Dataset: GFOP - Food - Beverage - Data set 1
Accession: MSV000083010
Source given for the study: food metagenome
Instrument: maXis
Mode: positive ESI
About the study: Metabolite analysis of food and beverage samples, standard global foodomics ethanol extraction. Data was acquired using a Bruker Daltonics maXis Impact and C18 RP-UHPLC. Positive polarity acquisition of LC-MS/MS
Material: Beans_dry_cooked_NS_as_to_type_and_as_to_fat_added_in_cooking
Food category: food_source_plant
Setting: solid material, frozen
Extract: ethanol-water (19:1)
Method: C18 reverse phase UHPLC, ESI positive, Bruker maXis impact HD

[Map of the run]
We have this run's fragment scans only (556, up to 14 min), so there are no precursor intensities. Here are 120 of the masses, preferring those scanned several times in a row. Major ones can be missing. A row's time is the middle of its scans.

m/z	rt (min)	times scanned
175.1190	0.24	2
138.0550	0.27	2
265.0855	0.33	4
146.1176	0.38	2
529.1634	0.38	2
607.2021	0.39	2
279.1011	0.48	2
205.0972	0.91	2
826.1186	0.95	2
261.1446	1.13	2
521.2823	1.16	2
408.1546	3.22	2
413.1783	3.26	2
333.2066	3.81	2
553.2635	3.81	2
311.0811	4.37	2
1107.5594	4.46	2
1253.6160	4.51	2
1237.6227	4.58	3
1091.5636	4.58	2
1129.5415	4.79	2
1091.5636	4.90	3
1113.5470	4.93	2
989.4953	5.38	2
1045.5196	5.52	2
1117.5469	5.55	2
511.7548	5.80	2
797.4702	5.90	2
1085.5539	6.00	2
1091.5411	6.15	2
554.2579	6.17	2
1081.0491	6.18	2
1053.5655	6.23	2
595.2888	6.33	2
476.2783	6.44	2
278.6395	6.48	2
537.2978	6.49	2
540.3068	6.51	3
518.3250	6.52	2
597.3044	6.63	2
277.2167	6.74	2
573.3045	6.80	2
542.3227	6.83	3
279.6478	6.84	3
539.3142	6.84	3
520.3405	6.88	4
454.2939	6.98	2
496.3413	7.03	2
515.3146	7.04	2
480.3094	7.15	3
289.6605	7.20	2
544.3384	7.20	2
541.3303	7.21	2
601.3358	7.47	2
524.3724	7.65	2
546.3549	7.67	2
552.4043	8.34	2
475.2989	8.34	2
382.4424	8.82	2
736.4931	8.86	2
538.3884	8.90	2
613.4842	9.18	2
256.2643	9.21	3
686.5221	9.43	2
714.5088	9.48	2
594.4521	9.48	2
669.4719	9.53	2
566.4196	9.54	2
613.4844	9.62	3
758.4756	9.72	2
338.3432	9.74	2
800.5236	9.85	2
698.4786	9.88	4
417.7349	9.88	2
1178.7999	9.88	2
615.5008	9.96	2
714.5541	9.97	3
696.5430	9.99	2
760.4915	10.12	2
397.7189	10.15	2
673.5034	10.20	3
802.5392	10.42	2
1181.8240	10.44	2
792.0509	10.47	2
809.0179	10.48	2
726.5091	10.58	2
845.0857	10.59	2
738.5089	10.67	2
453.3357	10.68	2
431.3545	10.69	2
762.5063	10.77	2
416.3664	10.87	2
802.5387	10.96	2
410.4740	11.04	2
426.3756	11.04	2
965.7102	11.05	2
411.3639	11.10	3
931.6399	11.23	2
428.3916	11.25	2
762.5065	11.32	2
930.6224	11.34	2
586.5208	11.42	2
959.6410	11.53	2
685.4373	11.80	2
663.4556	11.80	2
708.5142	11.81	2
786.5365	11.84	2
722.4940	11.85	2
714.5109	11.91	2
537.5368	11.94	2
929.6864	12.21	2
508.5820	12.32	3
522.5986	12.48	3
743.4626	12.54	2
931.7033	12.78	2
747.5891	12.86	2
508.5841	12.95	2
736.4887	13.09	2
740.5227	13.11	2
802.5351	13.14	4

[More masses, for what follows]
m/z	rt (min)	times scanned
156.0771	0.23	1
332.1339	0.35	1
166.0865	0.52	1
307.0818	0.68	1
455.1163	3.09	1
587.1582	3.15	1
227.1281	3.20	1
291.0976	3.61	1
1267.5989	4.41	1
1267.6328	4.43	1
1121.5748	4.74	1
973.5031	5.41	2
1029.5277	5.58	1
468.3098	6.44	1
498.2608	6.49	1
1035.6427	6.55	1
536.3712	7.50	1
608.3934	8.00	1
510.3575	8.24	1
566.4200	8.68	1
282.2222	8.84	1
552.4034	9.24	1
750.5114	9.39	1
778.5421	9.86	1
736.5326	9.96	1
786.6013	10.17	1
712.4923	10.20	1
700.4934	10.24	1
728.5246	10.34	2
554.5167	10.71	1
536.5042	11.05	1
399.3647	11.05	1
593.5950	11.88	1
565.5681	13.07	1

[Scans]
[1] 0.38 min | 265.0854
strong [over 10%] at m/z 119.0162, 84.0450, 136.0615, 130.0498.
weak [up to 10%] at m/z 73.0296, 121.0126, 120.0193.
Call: [M+H]+ of C9H16N2O5S, probably Glutamyl-S-methylcysteine, CSCC(NC(=O)CCC(N)C(=O)O)C(=O)O. Class: Carboxylic acids and derivatives.
Fragment ions:
- 73.0296 C3H5O2+
- 84.0450 C4H6NO+
- 119.0162 C4H7O2S+
- 121.0126 C3H5O5+
- 130.0498 C5H8NO3+
- 136.0615 C4H10NO4+
Possible structures for C9H16N2O5S [M+H]+ (probability):
- Glutamyl-S-methylcysteine, CSCC(NC(=O)CCC(N)C(=O)O)C(=O)O 71%
- not listed 29%

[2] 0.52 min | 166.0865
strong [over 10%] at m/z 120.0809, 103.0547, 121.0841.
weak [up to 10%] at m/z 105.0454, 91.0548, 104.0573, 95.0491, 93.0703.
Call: C9H11NO2, seen as [M+H]+. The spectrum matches Phenylalanine, NC(Cc1ccccc1)C(=O)O (MSI level 2). Isomers are not excluded. Class: Organic acids and derivatives > Carboxylic acids and derivatives.
Fragment ions:
- 91.0548 C7H7+ benzyl/tropylium
- 93.0703 C7H9+
- 95.0491 C6H7O+
- 103.0547 C8H7+
- 120.0809 C8H10N+ phenylalanine immonium

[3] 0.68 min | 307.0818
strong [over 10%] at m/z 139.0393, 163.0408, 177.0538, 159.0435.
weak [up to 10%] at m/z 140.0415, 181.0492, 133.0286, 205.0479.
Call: Epigallocatechin, C15H14O7, [M+H]+, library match (level 2). SMILES Oc1cc(O)c2c(c1)OC(c1cc(O)c(O)c(O)c1)C(O)C2. Class: Phenylpropanoids and polyketides > Flavonoids.
Fragment ions:
- 133.0286 C8H5O2+
- 139.0393 C7H7O3+
- 181.0492 C9H9O4+

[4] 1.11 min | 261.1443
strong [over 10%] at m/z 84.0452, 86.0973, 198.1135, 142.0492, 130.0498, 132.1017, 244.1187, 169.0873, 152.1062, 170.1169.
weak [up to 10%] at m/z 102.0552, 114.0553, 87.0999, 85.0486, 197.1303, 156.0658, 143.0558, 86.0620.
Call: C11H20N2O5, [M+H]+: gamma-Glutamylleucine or an isomer (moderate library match). CC(C)CC(NC(=O)CCC(N)C(=O)O)C(=O)O. (Carboxylic acids and derivatives).
Fragment ions:
- 84.0452 C4H6NO+
- 86.0973 C5H12N+
- 130.0498 C5H8NO3+
- 132.1017 C6H14NO2+
- 198.1135 C10H16NO3+

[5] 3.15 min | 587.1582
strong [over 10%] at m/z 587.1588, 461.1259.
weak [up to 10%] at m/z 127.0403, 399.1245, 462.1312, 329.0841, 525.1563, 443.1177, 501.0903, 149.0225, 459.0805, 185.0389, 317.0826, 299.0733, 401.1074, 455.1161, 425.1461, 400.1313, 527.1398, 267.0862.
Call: Tentatively Cc1occc(=O)c1OC1OC(COC(=O)CC(C)(O)CC(=O)O)C(O)C(O)C1OC1OCC(O)(CO)C1O or a related isomer (C23H32O16, [M+Na]+). Class: Saccharolipids.
Fragment ions:
- 127.0403 C6H7O3+
- 267.0862 C13H15O6+
- 299.0733 C11H16NaO8+
- 317.0826 C20H13O4+
- 329.0841 C12H18NaO9+
- 425.1461 C20H25O10+
- 455.1161 C18H24NaO12+
- 459.0805 C18H19O14+
- 461.1259 C17H26NaO13+
- 527.1398 C21H28NaO14+
- 587.1588 precursor

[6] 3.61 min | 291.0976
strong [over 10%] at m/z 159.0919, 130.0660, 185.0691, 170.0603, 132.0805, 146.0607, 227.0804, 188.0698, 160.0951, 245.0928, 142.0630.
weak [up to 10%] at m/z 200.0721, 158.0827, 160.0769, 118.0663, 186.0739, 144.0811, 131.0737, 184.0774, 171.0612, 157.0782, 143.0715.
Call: [M+H]+ of C14H14N2O5; best candidate, uncertain: Malonyltryptophan, O=C(O)CC(=O)NC(Cc1c[nH]c2ccccc12)C(=O)O. Class: Carboxylic acids and derivatives.
Fragment ions:
- 118.0663 C8H8N+
- 130.0660 C9H8N+
- 132.0805 C9H10N+
- 143.0715 C7H11O3+
- 144.0811 C10H10N+
- 146.0607 C9H8NO+
- 159.0919 C10H11N2+
- 160.0769 C10H10NO+
- 170.0603 C11H8NO+
- 185.0691 C8H11NO4+•
- 200.0721 C12H10NO2+
- 227.0804 C10H13NO5+•
- 245.0928 C13H13N2O3+
Possible structures for C14H14N2O5 [M+H]+ (probability):
- Malonyltryptophan, O=C(O)CC(=O)NC(Cc1c[nH]c2ccccc12)C(=O)O 66%
- not listed 34%

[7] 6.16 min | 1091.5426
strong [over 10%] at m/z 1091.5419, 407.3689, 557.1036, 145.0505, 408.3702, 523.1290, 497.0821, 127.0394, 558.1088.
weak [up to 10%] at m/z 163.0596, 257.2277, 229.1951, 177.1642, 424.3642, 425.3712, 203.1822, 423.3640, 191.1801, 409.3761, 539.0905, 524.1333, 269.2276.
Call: Tentatively Soyasaponin bg, CC1=C(O)C(=O)CC(OC2CC(C)(C)CC3C4=CCC5C6(C)CCC(OC7OC(C(=O)O)C(O)C(O)C7OC7OC(CO)C(O)C(O)C7OC7OC(C)C(O)C(O)C7O)C(C)(CO)C6CCC5(C)C4(C)CCC23C)O1 or a related isomer (C54H84O21, [M+Na]+). Class: Prenol lipids. This scan alone may not settle the call.
Fragment ions:
- 127.0394 C6H7O3+
- 145.0505 C6H9O4+
- 177.1642 C13H21+
- 191.1801 C14H23+
- 229.1951 C17H25+
- 257.2277 C19H29+
- 269.2276 C20H29+
- 407.3689 C30H47+
- 423.3640 C30H47O+
- 1091.5419 precursor

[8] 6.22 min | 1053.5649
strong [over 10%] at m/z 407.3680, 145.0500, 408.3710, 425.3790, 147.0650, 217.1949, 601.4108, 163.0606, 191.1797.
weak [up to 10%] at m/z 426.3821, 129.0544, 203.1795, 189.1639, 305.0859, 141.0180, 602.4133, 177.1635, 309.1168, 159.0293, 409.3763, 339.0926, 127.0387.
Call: Tentatively CC1OC(OC2C(OC3C(OC4CCC5(C)C(CCC6(C)C5CC=C5C7CC(C)(C)CC(O)C7(C)CCC56C)C4(C)C)OC(C(=O)O)C(O)C3O)OC(CO)C(O)C2OC2OC(CO)C(O)C(O)C2O)C(O)C(O)C1O or a related isomer (C54H88O22, [M+H-2H2O]+).
Fragment ions:
- 127.0387 C6H7O3+
- 129.0544 C6H9O3+
- 141.0180 C6H5O4+
- 145.0500 C6H9O4+
- 147.0650 C6H11O4+
- 159.0293 C6H7O5+
- 163.0606 C6H11O5+
- 177.1635 C13H21+
- 189.1639 C14H21+
- 191.1797 C14H23+
- 203.1795 C15H23+
- 217.1949 C16H25+
- 339.0926 C12H19O11+
- 407.3680 C30H47+
- 425.3790 C30H49O+
- 601.4108 C36H57O7+
Possible structures for C54H88O22 [M+H-2H2O]+ (probability):
- CC1OC(OC2C(OC3C(OC4CCC5(C)C(CCC6(C)C5CC=C5C7CC(C)(C)CC(O)C7(C)CCC56C)C4(C)C)OC(C(=O)O)C(O)C3O)OC(CO)C(O)C2OC2OC(CO)C(O)C(O)C2O)C(O)C(O)C1O 8%
- CC1OC(OC2C(OC3C(OC4CCC5(C)C(CCC6(C)C5CC=C5C7CC(C)(C)CC(OC8OC(CO)C(O)C(O)C8O)C7(C)CCC56C)C4(C)C)OC(C(=O)O)C(O)C3O)OC(CO)C(O)C2O)C(O)C(O)C1O 5%
- not listed 87%

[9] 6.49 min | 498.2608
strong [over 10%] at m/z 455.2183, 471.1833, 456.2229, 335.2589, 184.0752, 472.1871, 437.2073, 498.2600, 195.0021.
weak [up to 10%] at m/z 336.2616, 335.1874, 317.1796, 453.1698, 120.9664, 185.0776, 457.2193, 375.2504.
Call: Tentatively the lipid LPE 18:3 (C23H42NO7P, [M+Na]+).
Fragment ions:
- 335.2589 C21H35O3+
- 375.2504 C21H36NaO4+
- 437.2073 C21H35NaO6P+
- 455.2183 C21H37NaO7P+
- 498.2600 precursor

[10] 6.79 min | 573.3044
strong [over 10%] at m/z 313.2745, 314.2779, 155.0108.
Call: Likely the lipid LPI 16:0 (C25H49O12P, [M+H]+).
Fragment ions:
- 155.0108 C3H8O5P+
- 313.2745 C19H37O3+

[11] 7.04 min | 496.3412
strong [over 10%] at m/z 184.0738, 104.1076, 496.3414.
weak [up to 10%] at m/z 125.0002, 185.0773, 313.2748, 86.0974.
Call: [M+H]+ of LPC 16:0, C24H50NO7P (rule-based lipid annotation).
Fragment ions:
- 86.0974 C5H12N+
- 104.1076 C5H14NO+
- 125.0002 C2H6O4P+
- 184.0738 C5H15NO4P+
- 313.2748 C19H37O3+
- 496.3414 precursor

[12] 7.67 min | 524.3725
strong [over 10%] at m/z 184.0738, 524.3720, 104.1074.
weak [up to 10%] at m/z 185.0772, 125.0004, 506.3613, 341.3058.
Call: LPC 18:0, C26H54NO7P, [M+H]+; lysophosphatidylcholine by its class-specific fragments.
Fragment ions:
- 104.1074 C5H14NO+
- 125.0004 C2H6O4P+
- 184.0738 C5H15NO4P+
- 341.3058 C21H41O3+
- 506.3613 C26H53NO6P+
- 524.3720 precursor

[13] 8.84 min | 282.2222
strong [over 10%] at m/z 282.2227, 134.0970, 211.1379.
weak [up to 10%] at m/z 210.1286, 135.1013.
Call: [M+H]+ of C20H27N; best candidate, uncertain: N-phenyl-4-(2,4,4-trimethylpentan-2-yl)aniline, CC(C)(C)CC(C)(C)c1ccc(Nc2ccccc2)cc1. Class: Benzene and substituted derivatives.
Fragment ions:
- 134.0970 C9H12N+
- 210.1286 C15H16N+
- 282.2227 precursor
Possible structures for C20H27N [M+H]+ (probability):
- N-phenyl-4-(2,4,4-trimethylpentan-2-yl)aniline, CC(C)(C)CC(C)(C)c1ccc(Nc2ccccc2)cc1 58%
- DBDPA, CC(C)(C)c1ccc(Nc2ccc(C(C)(C)C)cc2)cc1 10%
- 4-(2-methylheptan-2-yl)-N-phenylaniline, CCCCCC(C)(C)c1ccc(Nc2ccccc2)cc1 6%
- not listed 26%

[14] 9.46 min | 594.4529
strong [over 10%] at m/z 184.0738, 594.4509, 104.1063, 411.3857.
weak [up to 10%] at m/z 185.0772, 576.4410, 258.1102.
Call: lysophosphatidylcholine; LPC 23:0; C31H64NO7P; [M+H]+.
Fragment ions:
- 184.0738 C5H15NO4P+
- 258.1102 C8H21NO6P+
- 411.3857 C26H51O3+
- 576.4410 C31H63NO6P+
- 594.4509 precursor

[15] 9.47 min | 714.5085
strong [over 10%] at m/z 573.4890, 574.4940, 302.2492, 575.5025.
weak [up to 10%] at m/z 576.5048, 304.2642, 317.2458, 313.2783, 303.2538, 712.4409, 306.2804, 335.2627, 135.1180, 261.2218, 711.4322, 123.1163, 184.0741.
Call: Level 3: PE 34:3 | C39H72NO8P | [M+H]+.
Fragment ions:
- 123.1163 C9H15+
- 135.1180 C10H15+
- 261.2218 C18H29O+
- 302.2492 C20H32NO+
- 304.2642 C20H34NO+
- 306.2804 C20H36NO+
- 573.4890 C37H65O4+
- 575.5025 C37H67O4+

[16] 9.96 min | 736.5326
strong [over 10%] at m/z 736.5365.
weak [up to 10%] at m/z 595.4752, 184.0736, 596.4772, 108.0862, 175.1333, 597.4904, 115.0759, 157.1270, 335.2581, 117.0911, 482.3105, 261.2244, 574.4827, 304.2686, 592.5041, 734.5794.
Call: Level 3: PC O-34:6 | C42H74NO7P | [M+H]+.
Fragment ions:
- 115.0759 C6H11O2+
- 117.0911 C6H13O2+
- 175.1333 C9H19O3+
- 184.0736 C5H15NO4P+
- 335.2581 C21H35O3+
- 595.4752 C39H63O4+
- 736.5365 precursor

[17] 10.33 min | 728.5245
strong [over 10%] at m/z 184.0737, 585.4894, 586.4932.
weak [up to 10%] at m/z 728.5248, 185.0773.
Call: [M+H]+ of PC 32:3, C40H74NO8P (rule-based lipid annotation).
Fragment ions:
- 184.0737 C5H15NO4P+
- 585.4894 C38H65O4+
- 728.5248 precursor

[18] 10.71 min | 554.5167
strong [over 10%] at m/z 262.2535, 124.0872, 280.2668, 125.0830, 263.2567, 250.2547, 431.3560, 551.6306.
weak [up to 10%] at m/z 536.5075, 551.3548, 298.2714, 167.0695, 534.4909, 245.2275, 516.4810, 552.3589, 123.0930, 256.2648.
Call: Tentatively the lipid Cer 34:1;O3 (C34H67NO4, [M+H]+). This scan alone may not settle the call.
Fragment ions:
- 245.2275 C18H29+
- 250.2547 C17H32N+
- 256.2648 C16H34NO+
- 262.2535 C18H32N+
- 536.5075 C34H66NO3+

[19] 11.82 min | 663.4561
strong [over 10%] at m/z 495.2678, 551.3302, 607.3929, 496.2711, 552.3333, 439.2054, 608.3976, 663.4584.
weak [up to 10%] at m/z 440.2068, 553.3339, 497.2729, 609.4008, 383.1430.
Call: [M+H]+ of Tris(2,4-di-tert-butylphenyl)phosphate (C42H63O4P); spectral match. CC(C)(C)c1ccc(OP(=O)(Oc2ccc(C(C)(C)C)cc2C(C)(C)C)Oc2ccc(C(C)(C)C)cc2C(C)(C)C)c(C(C)(C)C)c1. (Organic acids and derivatives / Organic phosphoric acids and derivatives).
Fragment ions:
- 383.1430 C22H24O4P+
- 439.2054 C26H32O4P+
- 495.2678 C30H40O4P+
- 551.3302 C34H48O4P+
- 607.3929 C38H56O4P+
- 663.4584 precursor

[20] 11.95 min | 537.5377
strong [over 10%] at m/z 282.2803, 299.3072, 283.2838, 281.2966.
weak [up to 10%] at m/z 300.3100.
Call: Tentatively N-[2-(hexadecanoylamino)ethyl]hexadecanamide, CCCCCCCCCCCCCCCC(=O)NCCNC(=O)CCCCCCCCCCCCCCC or a related isomer (C34H68N2O2, [M+H]+). Class: Fatty Acyls.
Fragment ions:
- 281.2966 C18H37N2+
- 282.2803 C18H36NO+
- 299.3072 C18H39N2O+

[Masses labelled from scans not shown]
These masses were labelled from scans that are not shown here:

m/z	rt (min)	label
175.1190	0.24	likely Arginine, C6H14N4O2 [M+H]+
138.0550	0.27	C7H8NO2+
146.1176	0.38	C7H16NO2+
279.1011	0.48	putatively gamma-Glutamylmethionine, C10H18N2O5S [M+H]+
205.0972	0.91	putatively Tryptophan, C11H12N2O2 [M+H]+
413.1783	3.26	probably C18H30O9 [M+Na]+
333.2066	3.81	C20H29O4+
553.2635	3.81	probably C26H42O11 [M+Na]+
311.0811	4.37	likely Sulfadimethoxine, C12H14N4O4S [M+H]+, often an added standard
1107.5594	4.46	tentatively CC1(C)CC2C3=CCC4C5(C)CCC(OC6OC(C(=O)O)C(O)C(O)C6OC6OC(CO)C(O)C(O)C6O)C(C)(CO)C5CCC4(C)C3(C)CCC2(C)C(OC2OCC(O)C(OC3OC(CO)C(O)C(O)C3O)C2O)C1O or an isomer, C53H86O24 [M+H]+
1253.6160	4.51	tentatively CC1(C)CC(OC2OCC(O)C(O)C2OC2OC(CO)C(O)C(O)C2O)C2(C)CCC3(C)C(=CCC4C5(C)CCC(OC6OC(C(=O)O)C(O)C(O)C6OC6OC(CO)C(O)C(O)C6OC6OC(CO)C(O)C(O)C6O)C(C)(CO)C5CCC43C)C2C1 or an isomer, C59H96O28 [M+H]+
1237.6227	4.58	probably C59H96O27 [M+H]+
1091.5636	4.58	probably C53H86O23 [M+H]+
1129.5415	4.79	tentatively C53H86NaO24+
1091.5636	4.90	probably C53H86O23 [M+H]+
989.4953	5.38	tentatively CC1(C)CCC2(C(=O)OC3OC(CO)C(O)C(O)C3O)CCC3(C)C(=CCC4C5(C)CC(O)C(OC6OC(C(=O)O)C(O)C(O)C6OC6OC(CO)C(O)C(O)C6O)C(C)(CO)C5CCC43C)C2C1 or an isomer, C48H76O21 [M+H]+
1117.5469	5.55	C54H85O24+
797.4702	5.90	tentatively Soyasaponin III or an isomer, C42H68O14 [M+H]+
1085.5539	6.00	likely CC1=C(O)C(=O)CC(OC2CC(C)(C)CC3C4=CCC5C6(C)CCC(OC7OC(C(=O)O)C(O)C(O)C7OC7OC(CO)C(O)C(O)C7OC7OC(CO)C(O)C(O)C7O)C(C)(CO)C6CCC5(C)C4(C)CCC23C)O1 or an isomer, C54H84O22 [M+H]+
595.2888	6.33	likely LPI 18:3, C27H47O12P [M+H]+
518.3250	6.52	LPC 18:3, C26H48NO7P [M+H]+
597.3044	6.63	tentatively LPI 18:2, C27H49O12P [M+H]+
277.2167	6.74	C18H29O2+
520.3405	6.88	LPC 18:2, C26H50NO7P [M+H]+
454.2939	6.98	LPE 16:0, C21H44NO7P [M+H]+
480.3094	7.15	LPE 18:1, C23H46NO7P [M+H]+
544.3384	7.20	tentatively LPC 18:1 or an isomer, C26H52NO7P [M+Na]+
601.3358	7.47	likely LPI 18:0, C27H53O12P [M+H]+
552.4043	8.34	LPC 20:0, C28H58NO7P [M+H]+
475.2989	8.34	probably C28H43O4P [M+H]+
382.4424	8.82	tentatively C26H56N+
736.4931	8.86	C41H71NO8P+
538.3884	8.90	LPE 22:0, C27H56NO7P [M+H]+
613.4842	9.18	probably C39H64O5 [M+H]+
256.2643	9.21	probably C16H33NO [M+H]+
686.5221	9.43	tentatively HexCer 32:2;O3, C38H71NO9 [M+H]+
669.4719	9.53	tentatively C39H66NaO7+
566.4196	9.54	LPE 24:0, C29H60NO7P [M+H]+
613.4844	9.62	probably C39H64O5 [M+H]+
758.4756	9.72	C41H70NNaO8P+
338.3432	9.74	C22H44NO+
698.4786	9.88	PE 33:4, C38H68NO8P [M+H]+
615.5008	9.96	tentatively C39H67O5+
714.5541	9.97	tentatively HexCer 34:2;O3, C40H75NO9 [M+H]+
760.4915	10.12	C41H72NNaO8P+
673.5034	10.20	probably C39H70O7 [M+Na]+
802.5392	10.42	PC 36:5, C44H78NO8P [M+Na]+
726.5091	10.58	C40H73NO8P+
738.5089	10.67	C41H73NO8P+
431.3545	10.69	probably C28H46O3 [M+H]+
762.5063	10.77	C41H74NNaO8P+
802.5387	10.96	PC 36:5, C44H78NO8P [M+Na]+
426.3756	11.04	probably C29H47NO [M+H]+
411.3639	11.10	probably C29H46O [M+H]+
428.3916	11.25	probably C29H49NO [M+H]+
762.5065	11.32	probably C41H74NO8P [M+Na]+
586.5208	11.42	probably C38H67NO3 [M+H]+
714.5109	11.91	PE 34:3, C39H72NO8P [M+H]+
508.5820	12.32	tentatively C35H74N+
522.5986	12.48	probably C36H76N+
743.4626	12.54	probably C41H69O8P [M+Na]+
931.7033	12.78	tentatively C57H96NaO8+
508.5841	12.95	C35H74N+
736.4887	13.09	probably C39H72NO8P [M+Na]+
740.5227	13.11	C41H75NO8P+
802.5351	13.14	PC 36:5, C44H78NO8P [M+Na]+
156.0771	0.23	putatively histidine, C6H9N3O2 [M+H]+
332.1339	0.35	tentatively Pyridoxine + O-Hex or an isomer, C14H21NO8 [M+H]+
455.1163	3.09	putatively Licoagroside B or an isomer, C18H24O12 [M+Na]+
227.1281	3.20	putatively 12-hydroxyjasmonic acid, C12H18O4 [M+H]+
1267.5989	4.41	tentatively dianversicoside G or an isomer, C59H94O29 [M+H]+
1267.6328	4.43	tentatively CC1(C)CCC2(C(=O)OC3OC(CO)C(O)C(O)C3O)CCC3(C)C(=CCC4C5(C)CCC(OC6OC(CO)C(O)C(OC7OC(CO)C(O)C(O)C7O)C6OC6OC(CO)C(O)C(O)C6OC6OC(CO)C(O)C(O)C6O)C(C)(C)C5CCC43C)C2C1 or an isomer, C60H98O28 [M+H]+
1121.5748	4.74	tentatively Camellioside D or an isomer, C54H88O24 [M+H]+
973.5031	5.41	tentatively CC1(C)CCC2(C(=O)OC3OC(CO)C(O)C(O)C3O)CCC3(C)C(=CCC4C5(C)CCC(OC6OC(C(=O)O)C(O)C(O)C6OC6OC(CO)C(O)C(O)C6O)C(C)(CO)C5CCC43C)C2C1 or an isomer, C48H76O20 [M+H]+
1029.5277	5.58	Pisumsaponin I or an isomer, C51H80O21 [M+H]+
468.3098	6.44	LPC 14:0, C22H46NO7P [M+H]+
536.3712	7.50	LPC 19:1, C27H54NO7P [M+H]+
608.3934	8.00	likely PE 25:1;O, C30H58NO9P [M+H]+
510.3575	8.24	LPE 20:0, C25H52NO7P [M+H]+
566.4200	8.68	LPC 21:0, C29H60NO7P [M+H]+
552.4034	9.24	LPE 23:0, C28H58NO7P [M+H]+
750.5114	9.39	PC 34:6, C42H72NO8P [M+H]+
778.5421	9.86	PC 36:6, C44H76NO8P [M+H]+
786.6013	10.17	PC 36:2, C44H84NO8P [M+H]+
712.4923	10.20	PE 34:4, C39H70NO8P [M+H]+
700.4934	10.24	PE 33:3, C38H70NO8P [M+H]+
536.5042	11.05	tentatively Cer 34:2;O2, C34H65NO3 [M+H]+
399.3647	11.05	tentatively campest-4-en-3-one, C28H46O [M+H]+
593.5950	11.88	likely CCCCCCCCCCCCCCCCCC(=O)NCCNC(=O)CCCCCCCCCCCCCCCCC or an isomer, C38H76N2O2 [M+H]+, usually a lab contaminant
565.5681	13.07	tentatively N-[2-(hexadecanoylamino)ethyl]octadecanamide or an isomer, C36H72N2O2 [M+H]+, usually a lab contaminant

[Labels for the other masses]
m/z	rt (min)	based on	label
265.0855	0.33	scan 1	likely Glutamyl-S-methylcysteine, C9H16N2O5S [M+H]+
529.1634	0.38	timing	probably [2M+H]+ of the molecule that gives 265.0855 (likely Glutamyl-S-methylcysteine)
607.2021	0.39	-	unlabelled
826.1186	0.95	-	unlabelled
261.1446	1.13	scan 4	tentatively gamma-Glutamylleucine or an isomer, C11H20N2O5 [M+H]+
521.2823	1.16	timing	probably [2M+H]+ of the molecule that gives 261.1446 (tentatively gamma-Glutamylleucine or an isomer)
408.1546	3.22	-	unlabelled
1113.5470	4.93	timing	probably [M+Na]+ of the molecule that gives 1091.5636 (C53H86O23)
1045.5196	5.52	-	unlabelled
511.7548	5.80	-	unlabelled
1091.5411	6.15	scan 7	tentatively Soyasaponin bg or an isomer, C54H84O21 [M+Na]+
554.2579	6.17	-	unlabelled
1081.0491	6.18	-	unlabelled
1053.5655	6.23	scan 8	tentatively CC1OC(OC2C(OC3C(OC4CCC5(C)C(CCC6(C)C5CC=C5C7CC(C)(C)CC(O)C7(C)CCC56C)C4(C)C)OC(C(=O)O)C(O)C3O)OC(CO)C(O)C2OC2OC(CO)C(O)C(O)C2O)C(O)C(O)C1O or an isomer, C54H88O22 [M+H-2H2O]+
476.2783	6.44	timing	probably [M+H]+ of the molecule that gives 498.2608 (tentatively LPE 18:3)
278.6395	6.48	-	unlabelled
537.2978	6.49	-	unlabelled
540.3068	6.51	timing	probably [M+Na]+ of the molecule that gives 518.3250 (LPC 18:3)
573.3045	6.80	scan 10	likely LPI 16:0, C25H49O12P [M+H]+
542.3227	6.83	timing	probably [M+Na]+ of the molecule that gives 520.3405 (LPC 18:2)
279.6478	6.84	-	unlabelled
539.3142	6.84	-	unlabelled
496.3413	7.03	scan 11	LPC 16:0, C24H50NO7P [M+H]+
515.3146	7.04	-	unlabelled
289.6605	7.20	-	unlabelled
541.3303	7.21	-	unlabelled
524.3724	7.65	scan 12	LPC 18:0, C26H54NO7P [M+H]+
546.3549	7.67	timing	probably [M+Na]+ of the molecule that gives 524.3724 (LPC 18:0)
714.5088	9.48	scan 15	PE 34:3, C39H72NO8P [M+H]+
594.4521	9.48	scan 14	LPC 23:0, C31H64NO7P [M+H]+
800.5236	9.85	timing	probably [M+Na]+ of the molecule that gives 778.5421 (PC 36:6)
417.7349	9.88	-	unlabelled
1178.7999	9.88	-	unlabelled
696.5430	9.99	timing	probably [M+H-H2O]+ of the molecule that gives 714.5541 (tentatively HexCer 34:2;O3)
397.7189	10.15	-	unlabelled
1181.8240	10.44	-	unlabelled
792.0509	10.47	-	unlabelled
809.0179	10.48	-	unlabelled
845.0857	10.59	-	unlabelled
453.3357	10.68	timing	probably [M+Na]+ of the molecule that gives 431.3545 (C28H46O3)
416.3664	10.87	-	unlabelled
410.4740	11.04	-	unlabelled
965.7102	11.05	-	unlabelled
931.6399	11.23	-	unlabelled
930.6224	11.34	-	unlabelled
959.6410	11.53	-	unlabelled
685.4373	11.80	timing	probably [M+Na]+ of the molecule that gives 663.4556 (putatively Tris(2,4-di-tert-butylphenyl)phosphate), usually a lab contaminant
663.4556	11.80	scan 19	putatively Tris(2,4-di-tert-butylphenyl)phosphate, C42H63O4P [M+H]+, usually a lab contaminant
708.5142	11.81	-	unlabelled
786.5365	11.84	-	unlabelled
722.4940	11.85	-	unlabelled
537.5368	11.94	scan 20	tentatively N-[2-(hexadecanoylamino)ethyl]hexadecanamide or an isomer, C34H68N2O2 [M+H]+, usually a lab contaminant
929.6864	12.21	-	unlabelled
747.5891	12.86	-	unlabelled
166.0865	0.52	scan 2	putatively Phenylalanine, C9H11NO2 [M+H]+
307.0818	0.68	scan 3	putatively Epigallocatechin, C15H14O7 [M+H]+
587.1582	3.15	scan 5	tentatively Cc1occc(=O)c1OC1OC(COC(=O)CC(C)(O)CC(=O)O)C(O)C(O)C1OC1OCC(O)(CO)C1O or an isomer, C23H32O16 [M+Na]+
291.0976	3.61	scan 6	tentatively Malonyltryptophan, C14H14N2O5 [M+H]+
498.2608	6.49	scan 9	tentatively LPE 18:3, C23H42NO7P [M+Na]+
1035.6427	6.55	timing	probably [2M+H]+ of the molecule that gives 518.3250 (LPC 18:3)
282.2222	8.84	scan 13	tentatively N-phenyl-4-(2,4,4-trimethylpentan-2-yl)aniline, C20H27N [M+H]+, usually a lab contaminant
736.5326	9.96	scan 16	PC O-34:6, C42H74NO7P [M+H]+
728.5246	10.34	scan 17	PC 32:3, C40H74NO8P [M+H]+
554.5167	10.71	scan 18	tentatively Cer 34:1;O3, C34H67NO4 [M+H]+

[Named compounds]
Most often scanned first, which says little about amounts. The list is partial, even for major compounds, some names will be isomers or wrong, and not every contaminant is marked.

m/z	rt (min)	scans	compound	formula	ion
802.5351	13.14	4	PC 36:5	C44H78NO8P	[M+Na]+
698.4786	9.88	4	PE 33:4	C38H68NO8P	[M+H]+
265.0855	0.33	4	likely Glutamyl-S-methylcysteine	C9H16N2O5S	[M+H]+
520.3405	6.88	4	LPC 18:2	C26H50NO7P	[M+H]+
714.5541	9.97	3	tentatively HexCer 34:2;O3	C40H75NO9	[M+H]+
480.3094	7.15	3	LPE 18:1	C23H46NO7P	[M+H]+
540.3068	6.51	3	LPC 18:3	C26H48NO7P	probably [M+Na]+
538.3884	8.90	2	LPE 22:0	C27H56NO7P	[M+H]+
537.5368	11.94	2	tentatively N-[2-(hexadecanoylamino)ethyl]hexadecanamide or an isomer, usually a lab contaminant	C34H68N2O2	[M+H]+
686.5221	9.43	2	tentatively HexCer 32:2;O3	C38H71NO9	[M+H]+
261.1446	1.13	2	tentatively gamma-Glutamylleucine or an isomer	C11H20N2O5	[M+H]+
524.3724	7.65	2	LPC 18:0	C26H54NO7P	[M+H]+
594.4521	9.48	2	LPC 23:0	C31H64NO7P	[M+H]+
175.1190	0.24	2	likely Arginine	C6H14N4O2	[M+H]+
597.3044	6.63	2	tentatively LPI 18:2	C27H49O12P	[M+H]+
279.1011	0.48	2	putatively gamma-Glutamylmethionine	C10H18N2O5S	[M+H]+
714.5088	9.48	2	PE 34:3	C39H72NO8P	[M+H]+
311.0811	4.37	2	likely Sulfadimethoxine, often an added standard	C12H14N4O4S	[M+H]+
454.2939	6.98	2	LPE 16:0	C21H44NO7P	[M+H]+
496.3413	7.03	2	LPC 16:0	C24H50NO7P	[M+H]+
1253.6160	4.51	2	tentatively CC1(C)CC(OC2OCC(O)C(O)C2OC2OC(CO)C(O)C(O)C2O)C2(C)CCC3(C)C(=CCC4C5(C)CCC(OC6OC(C(=O)O)C(O)C(O)C6OC6OC(CO)C(O)C(O)C6OC6OC(CO)C(O)C(O)C6O)C(C)(CO)C5CCC43C)C2C1 or an isomer	C59H96O28	[M+H]+
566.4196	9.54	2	LPE 24:0	C29H60NO7P	[M+H]+
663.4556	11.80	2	putatively Tris(2,4-di-tert-butylphenyl)phosphate, usually a lab contaminant	C42H63O4P	[M+H]+
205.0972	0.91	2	putatively Tryptophan	C11H12N2O2	[M+H]+
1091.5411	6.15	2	tentatively Soyasaponin bg or an isomer	C54H84O21	[M+Na]+
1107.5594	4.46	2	tentatively CC1(C)CC2C3=CCC4C5(C)CCC(OC6OC(C(=O)O)C(O)C(O)C6OC6OC(CO)C(O)C(O)C6O)C(C)(CO)C5CCC4(C)C3(C)CCC2(C)C(OC2OCC(O)C(OC3OC(CO)C(O)C(O)C3O)C2O)C1O or an isomer	C53H86O24	[M+H]+
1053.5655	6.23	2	tentatively CC1OC(OC2C(OC3C(OC4CCC5(C)C(CCC6(C)C5CC=C5C7CC(C)(C)CC(O)C7(C)CCC56C)C4(C)C)OC(C(=O)O)C(O)C3O)OC(CO)C(O)C2OC2OC(CO)C(O)C(O)C2O)C(O)C(O)C1O or an isomer	C54H88O22	[M+H-2H2O]+
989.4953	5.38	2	tentatively CC1(C)CCC2(C(=O)OC3OC(CO)C(O)C(O)C3O)CCC3(C)C(=CCC4C5(C)CC(O)C(OC6OC(C(=O)O)C(O)C(O)C6OC6OC(CO)C(O)C(O)C6O)C(C)(CO)C5CCC43C)C2C1 or an isomer	C48H76O21	[M+H]+
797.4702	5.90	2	tentatively Soyasaponin III or an isomer	C42H68O14	[M+H]+
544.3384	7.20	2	tentatively LPC 18:1 or an isomer	C26H52NO7P	[M+Na]+
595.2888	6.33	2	likely LPI 18:3	C27H47O12P	[M+H]+
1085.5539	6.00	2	likely CC1=C(O)C(=O)CC(OC2CC(C)(C)CC3C4=CCC5C6(C)CCC(OC7OC(C(=O)O)C(O)C(O)C7OC7OC(CO)C(O)C(O)C7OC7OC(CO)C(O)C(O)C7O)C(C)(CO)C6CCC5(C)C4(C)CCC23C)O1 or an isomer	C54H84O22	[M+H]+
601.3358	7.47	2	likely LPI 18:0	C27H53O12P	[M+H]+
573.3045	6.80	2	likely LPI 16:0	C25H49O12P	[M+H]+
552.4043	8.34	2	LPC 20:0	C28H58NO7P	[M+H]+
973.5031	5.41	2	tentatively CC1(C)CCC2(C(=O)OC3OC(CO)C(O)C(O)C3O)CCC3(C)C(=CCC4C5(C)CCC(OC6OC(C(=O)O)C(O)C(O)C6OC6OC(CO)C(O)C(O)C6O)C(C)(CO)C5CCC43C)C2C1 or an isomer	C48H76O20	[M+H]+
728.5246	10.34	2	PC 32:3	C40H74NO8P	[M+H]+
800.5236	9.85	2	PC 36:6	C44H76NO8P	probably [M+Na]+
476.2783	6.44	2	tentatively LPE 18:3	C23H42NO7P	probably [M+H]+
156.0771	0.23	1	putatively histidine	C6H9N3O2	[M+H]+
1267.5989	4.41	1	tentatively dianversicoside G or an isomer	C59H94O29	[M+H]+
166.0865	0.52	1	putatively Phenylalanine	C9H11NO2	[M+H]+
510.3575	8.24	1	LPE 20:0	C25H52NO7P	[M+H]+
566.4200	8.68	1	LPC 21:0	C29H60NO7P	[M+H]+
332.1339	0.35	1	tentatively Pyridoxine + O-Hex or an isomer	C14H21NO8	[M+H]+
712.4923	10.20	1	PE 34:4	C39H70NO8P	[M+H]+
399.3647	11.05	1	tentatively campest-4-en-3-one	C28H46O	[M+H]+
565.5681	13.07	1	tentatively N-[2-(hexadecanoylamino)ethyl]octadecanamide or an isomer, usually a lab contaminant	C36H72N2O2	[M+H]+
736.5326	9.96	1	PC O-34:6	C42H74NO7P	[M+H]+
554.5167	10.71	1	tentatively Cer 34:1;O3	C34H67NO4	[M+H]+
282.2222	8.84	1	tentatively N-phenyl-4-(2,4,4-trimethylpentan-2-yl)aniline, usually a lab contaminant	C20H27N	[M+H]+
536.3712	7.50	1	LPC 19:1	C27H54NO7P	[M+H]+
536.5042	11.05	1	tentatively Cer 34:2;O2	C34H65NO3	[M+H]+
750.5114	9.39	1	PC 34:6	C42H72NO8P	[M+H]+
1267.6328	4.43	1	tentatively CC1(C)CCC2(C(=O)OC3OC(CO)C(O)C(O)C3O)CCC3(C)C(=CCC4C5(C)CCC(OC6OC(CO)C(O)C(OC7OC(CO)C(O)C(O)C7O)C6OC6OC(CO)C(O)C(O)C6OC6OC(CO)C(O)C(O)C6O)C(C)(C)C5CCC43C)C2C1 or an isomer	C60H98O28	[M+H]+
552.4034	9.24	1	LPE 23:0	C28H58NO7P	[M+H]+
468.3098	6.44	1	LPC 14:0	C22H46NO7P	[M+H]+
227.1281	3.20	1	putatively 12-hydroxyjasmonic acid	C12H18O4	[M+H]+
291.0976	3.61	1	tentatively Malonyltryptophan	C14H14N2O5	[M+H]+
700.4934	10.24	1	PE 33:3	C38H70NO8P	[M+H]+
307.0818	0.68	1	putatively Epigallocatechin	C15H14O7	[M+H]+
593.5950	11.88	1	likely CCCCCCCCCCCCCCCCCC(=O)NCCNC(=O)CCCCCCCCCCCCCCCCC or an isomer, usually a lab contaminant	C38H76N2O2	[M+H]+
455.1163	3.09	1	putatively Licoagroside B or an isomer	C18H24O12	[M+Na]+
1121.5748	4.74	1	tentatively Camellioside D or an isomer	C54H88O24	[M+H]+
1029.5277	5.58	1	Pisumsaponin I or an isomer	C51H80O21	[M+H]+
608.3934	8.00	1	likely PE 25:1;O	C30H58NO9P	[M+H]+
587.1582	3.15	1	tentatively Cc1occc(=O)c1OC1OC(COC(=O)CC(C)(O)CC(=O)O)C(O)C(O)C1OC1OCC(O)(CO)C1O or an isomer	C23H32O16	[M+Na]+
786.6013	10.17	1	PC 36:2	C44H84NO8P	[M+H]+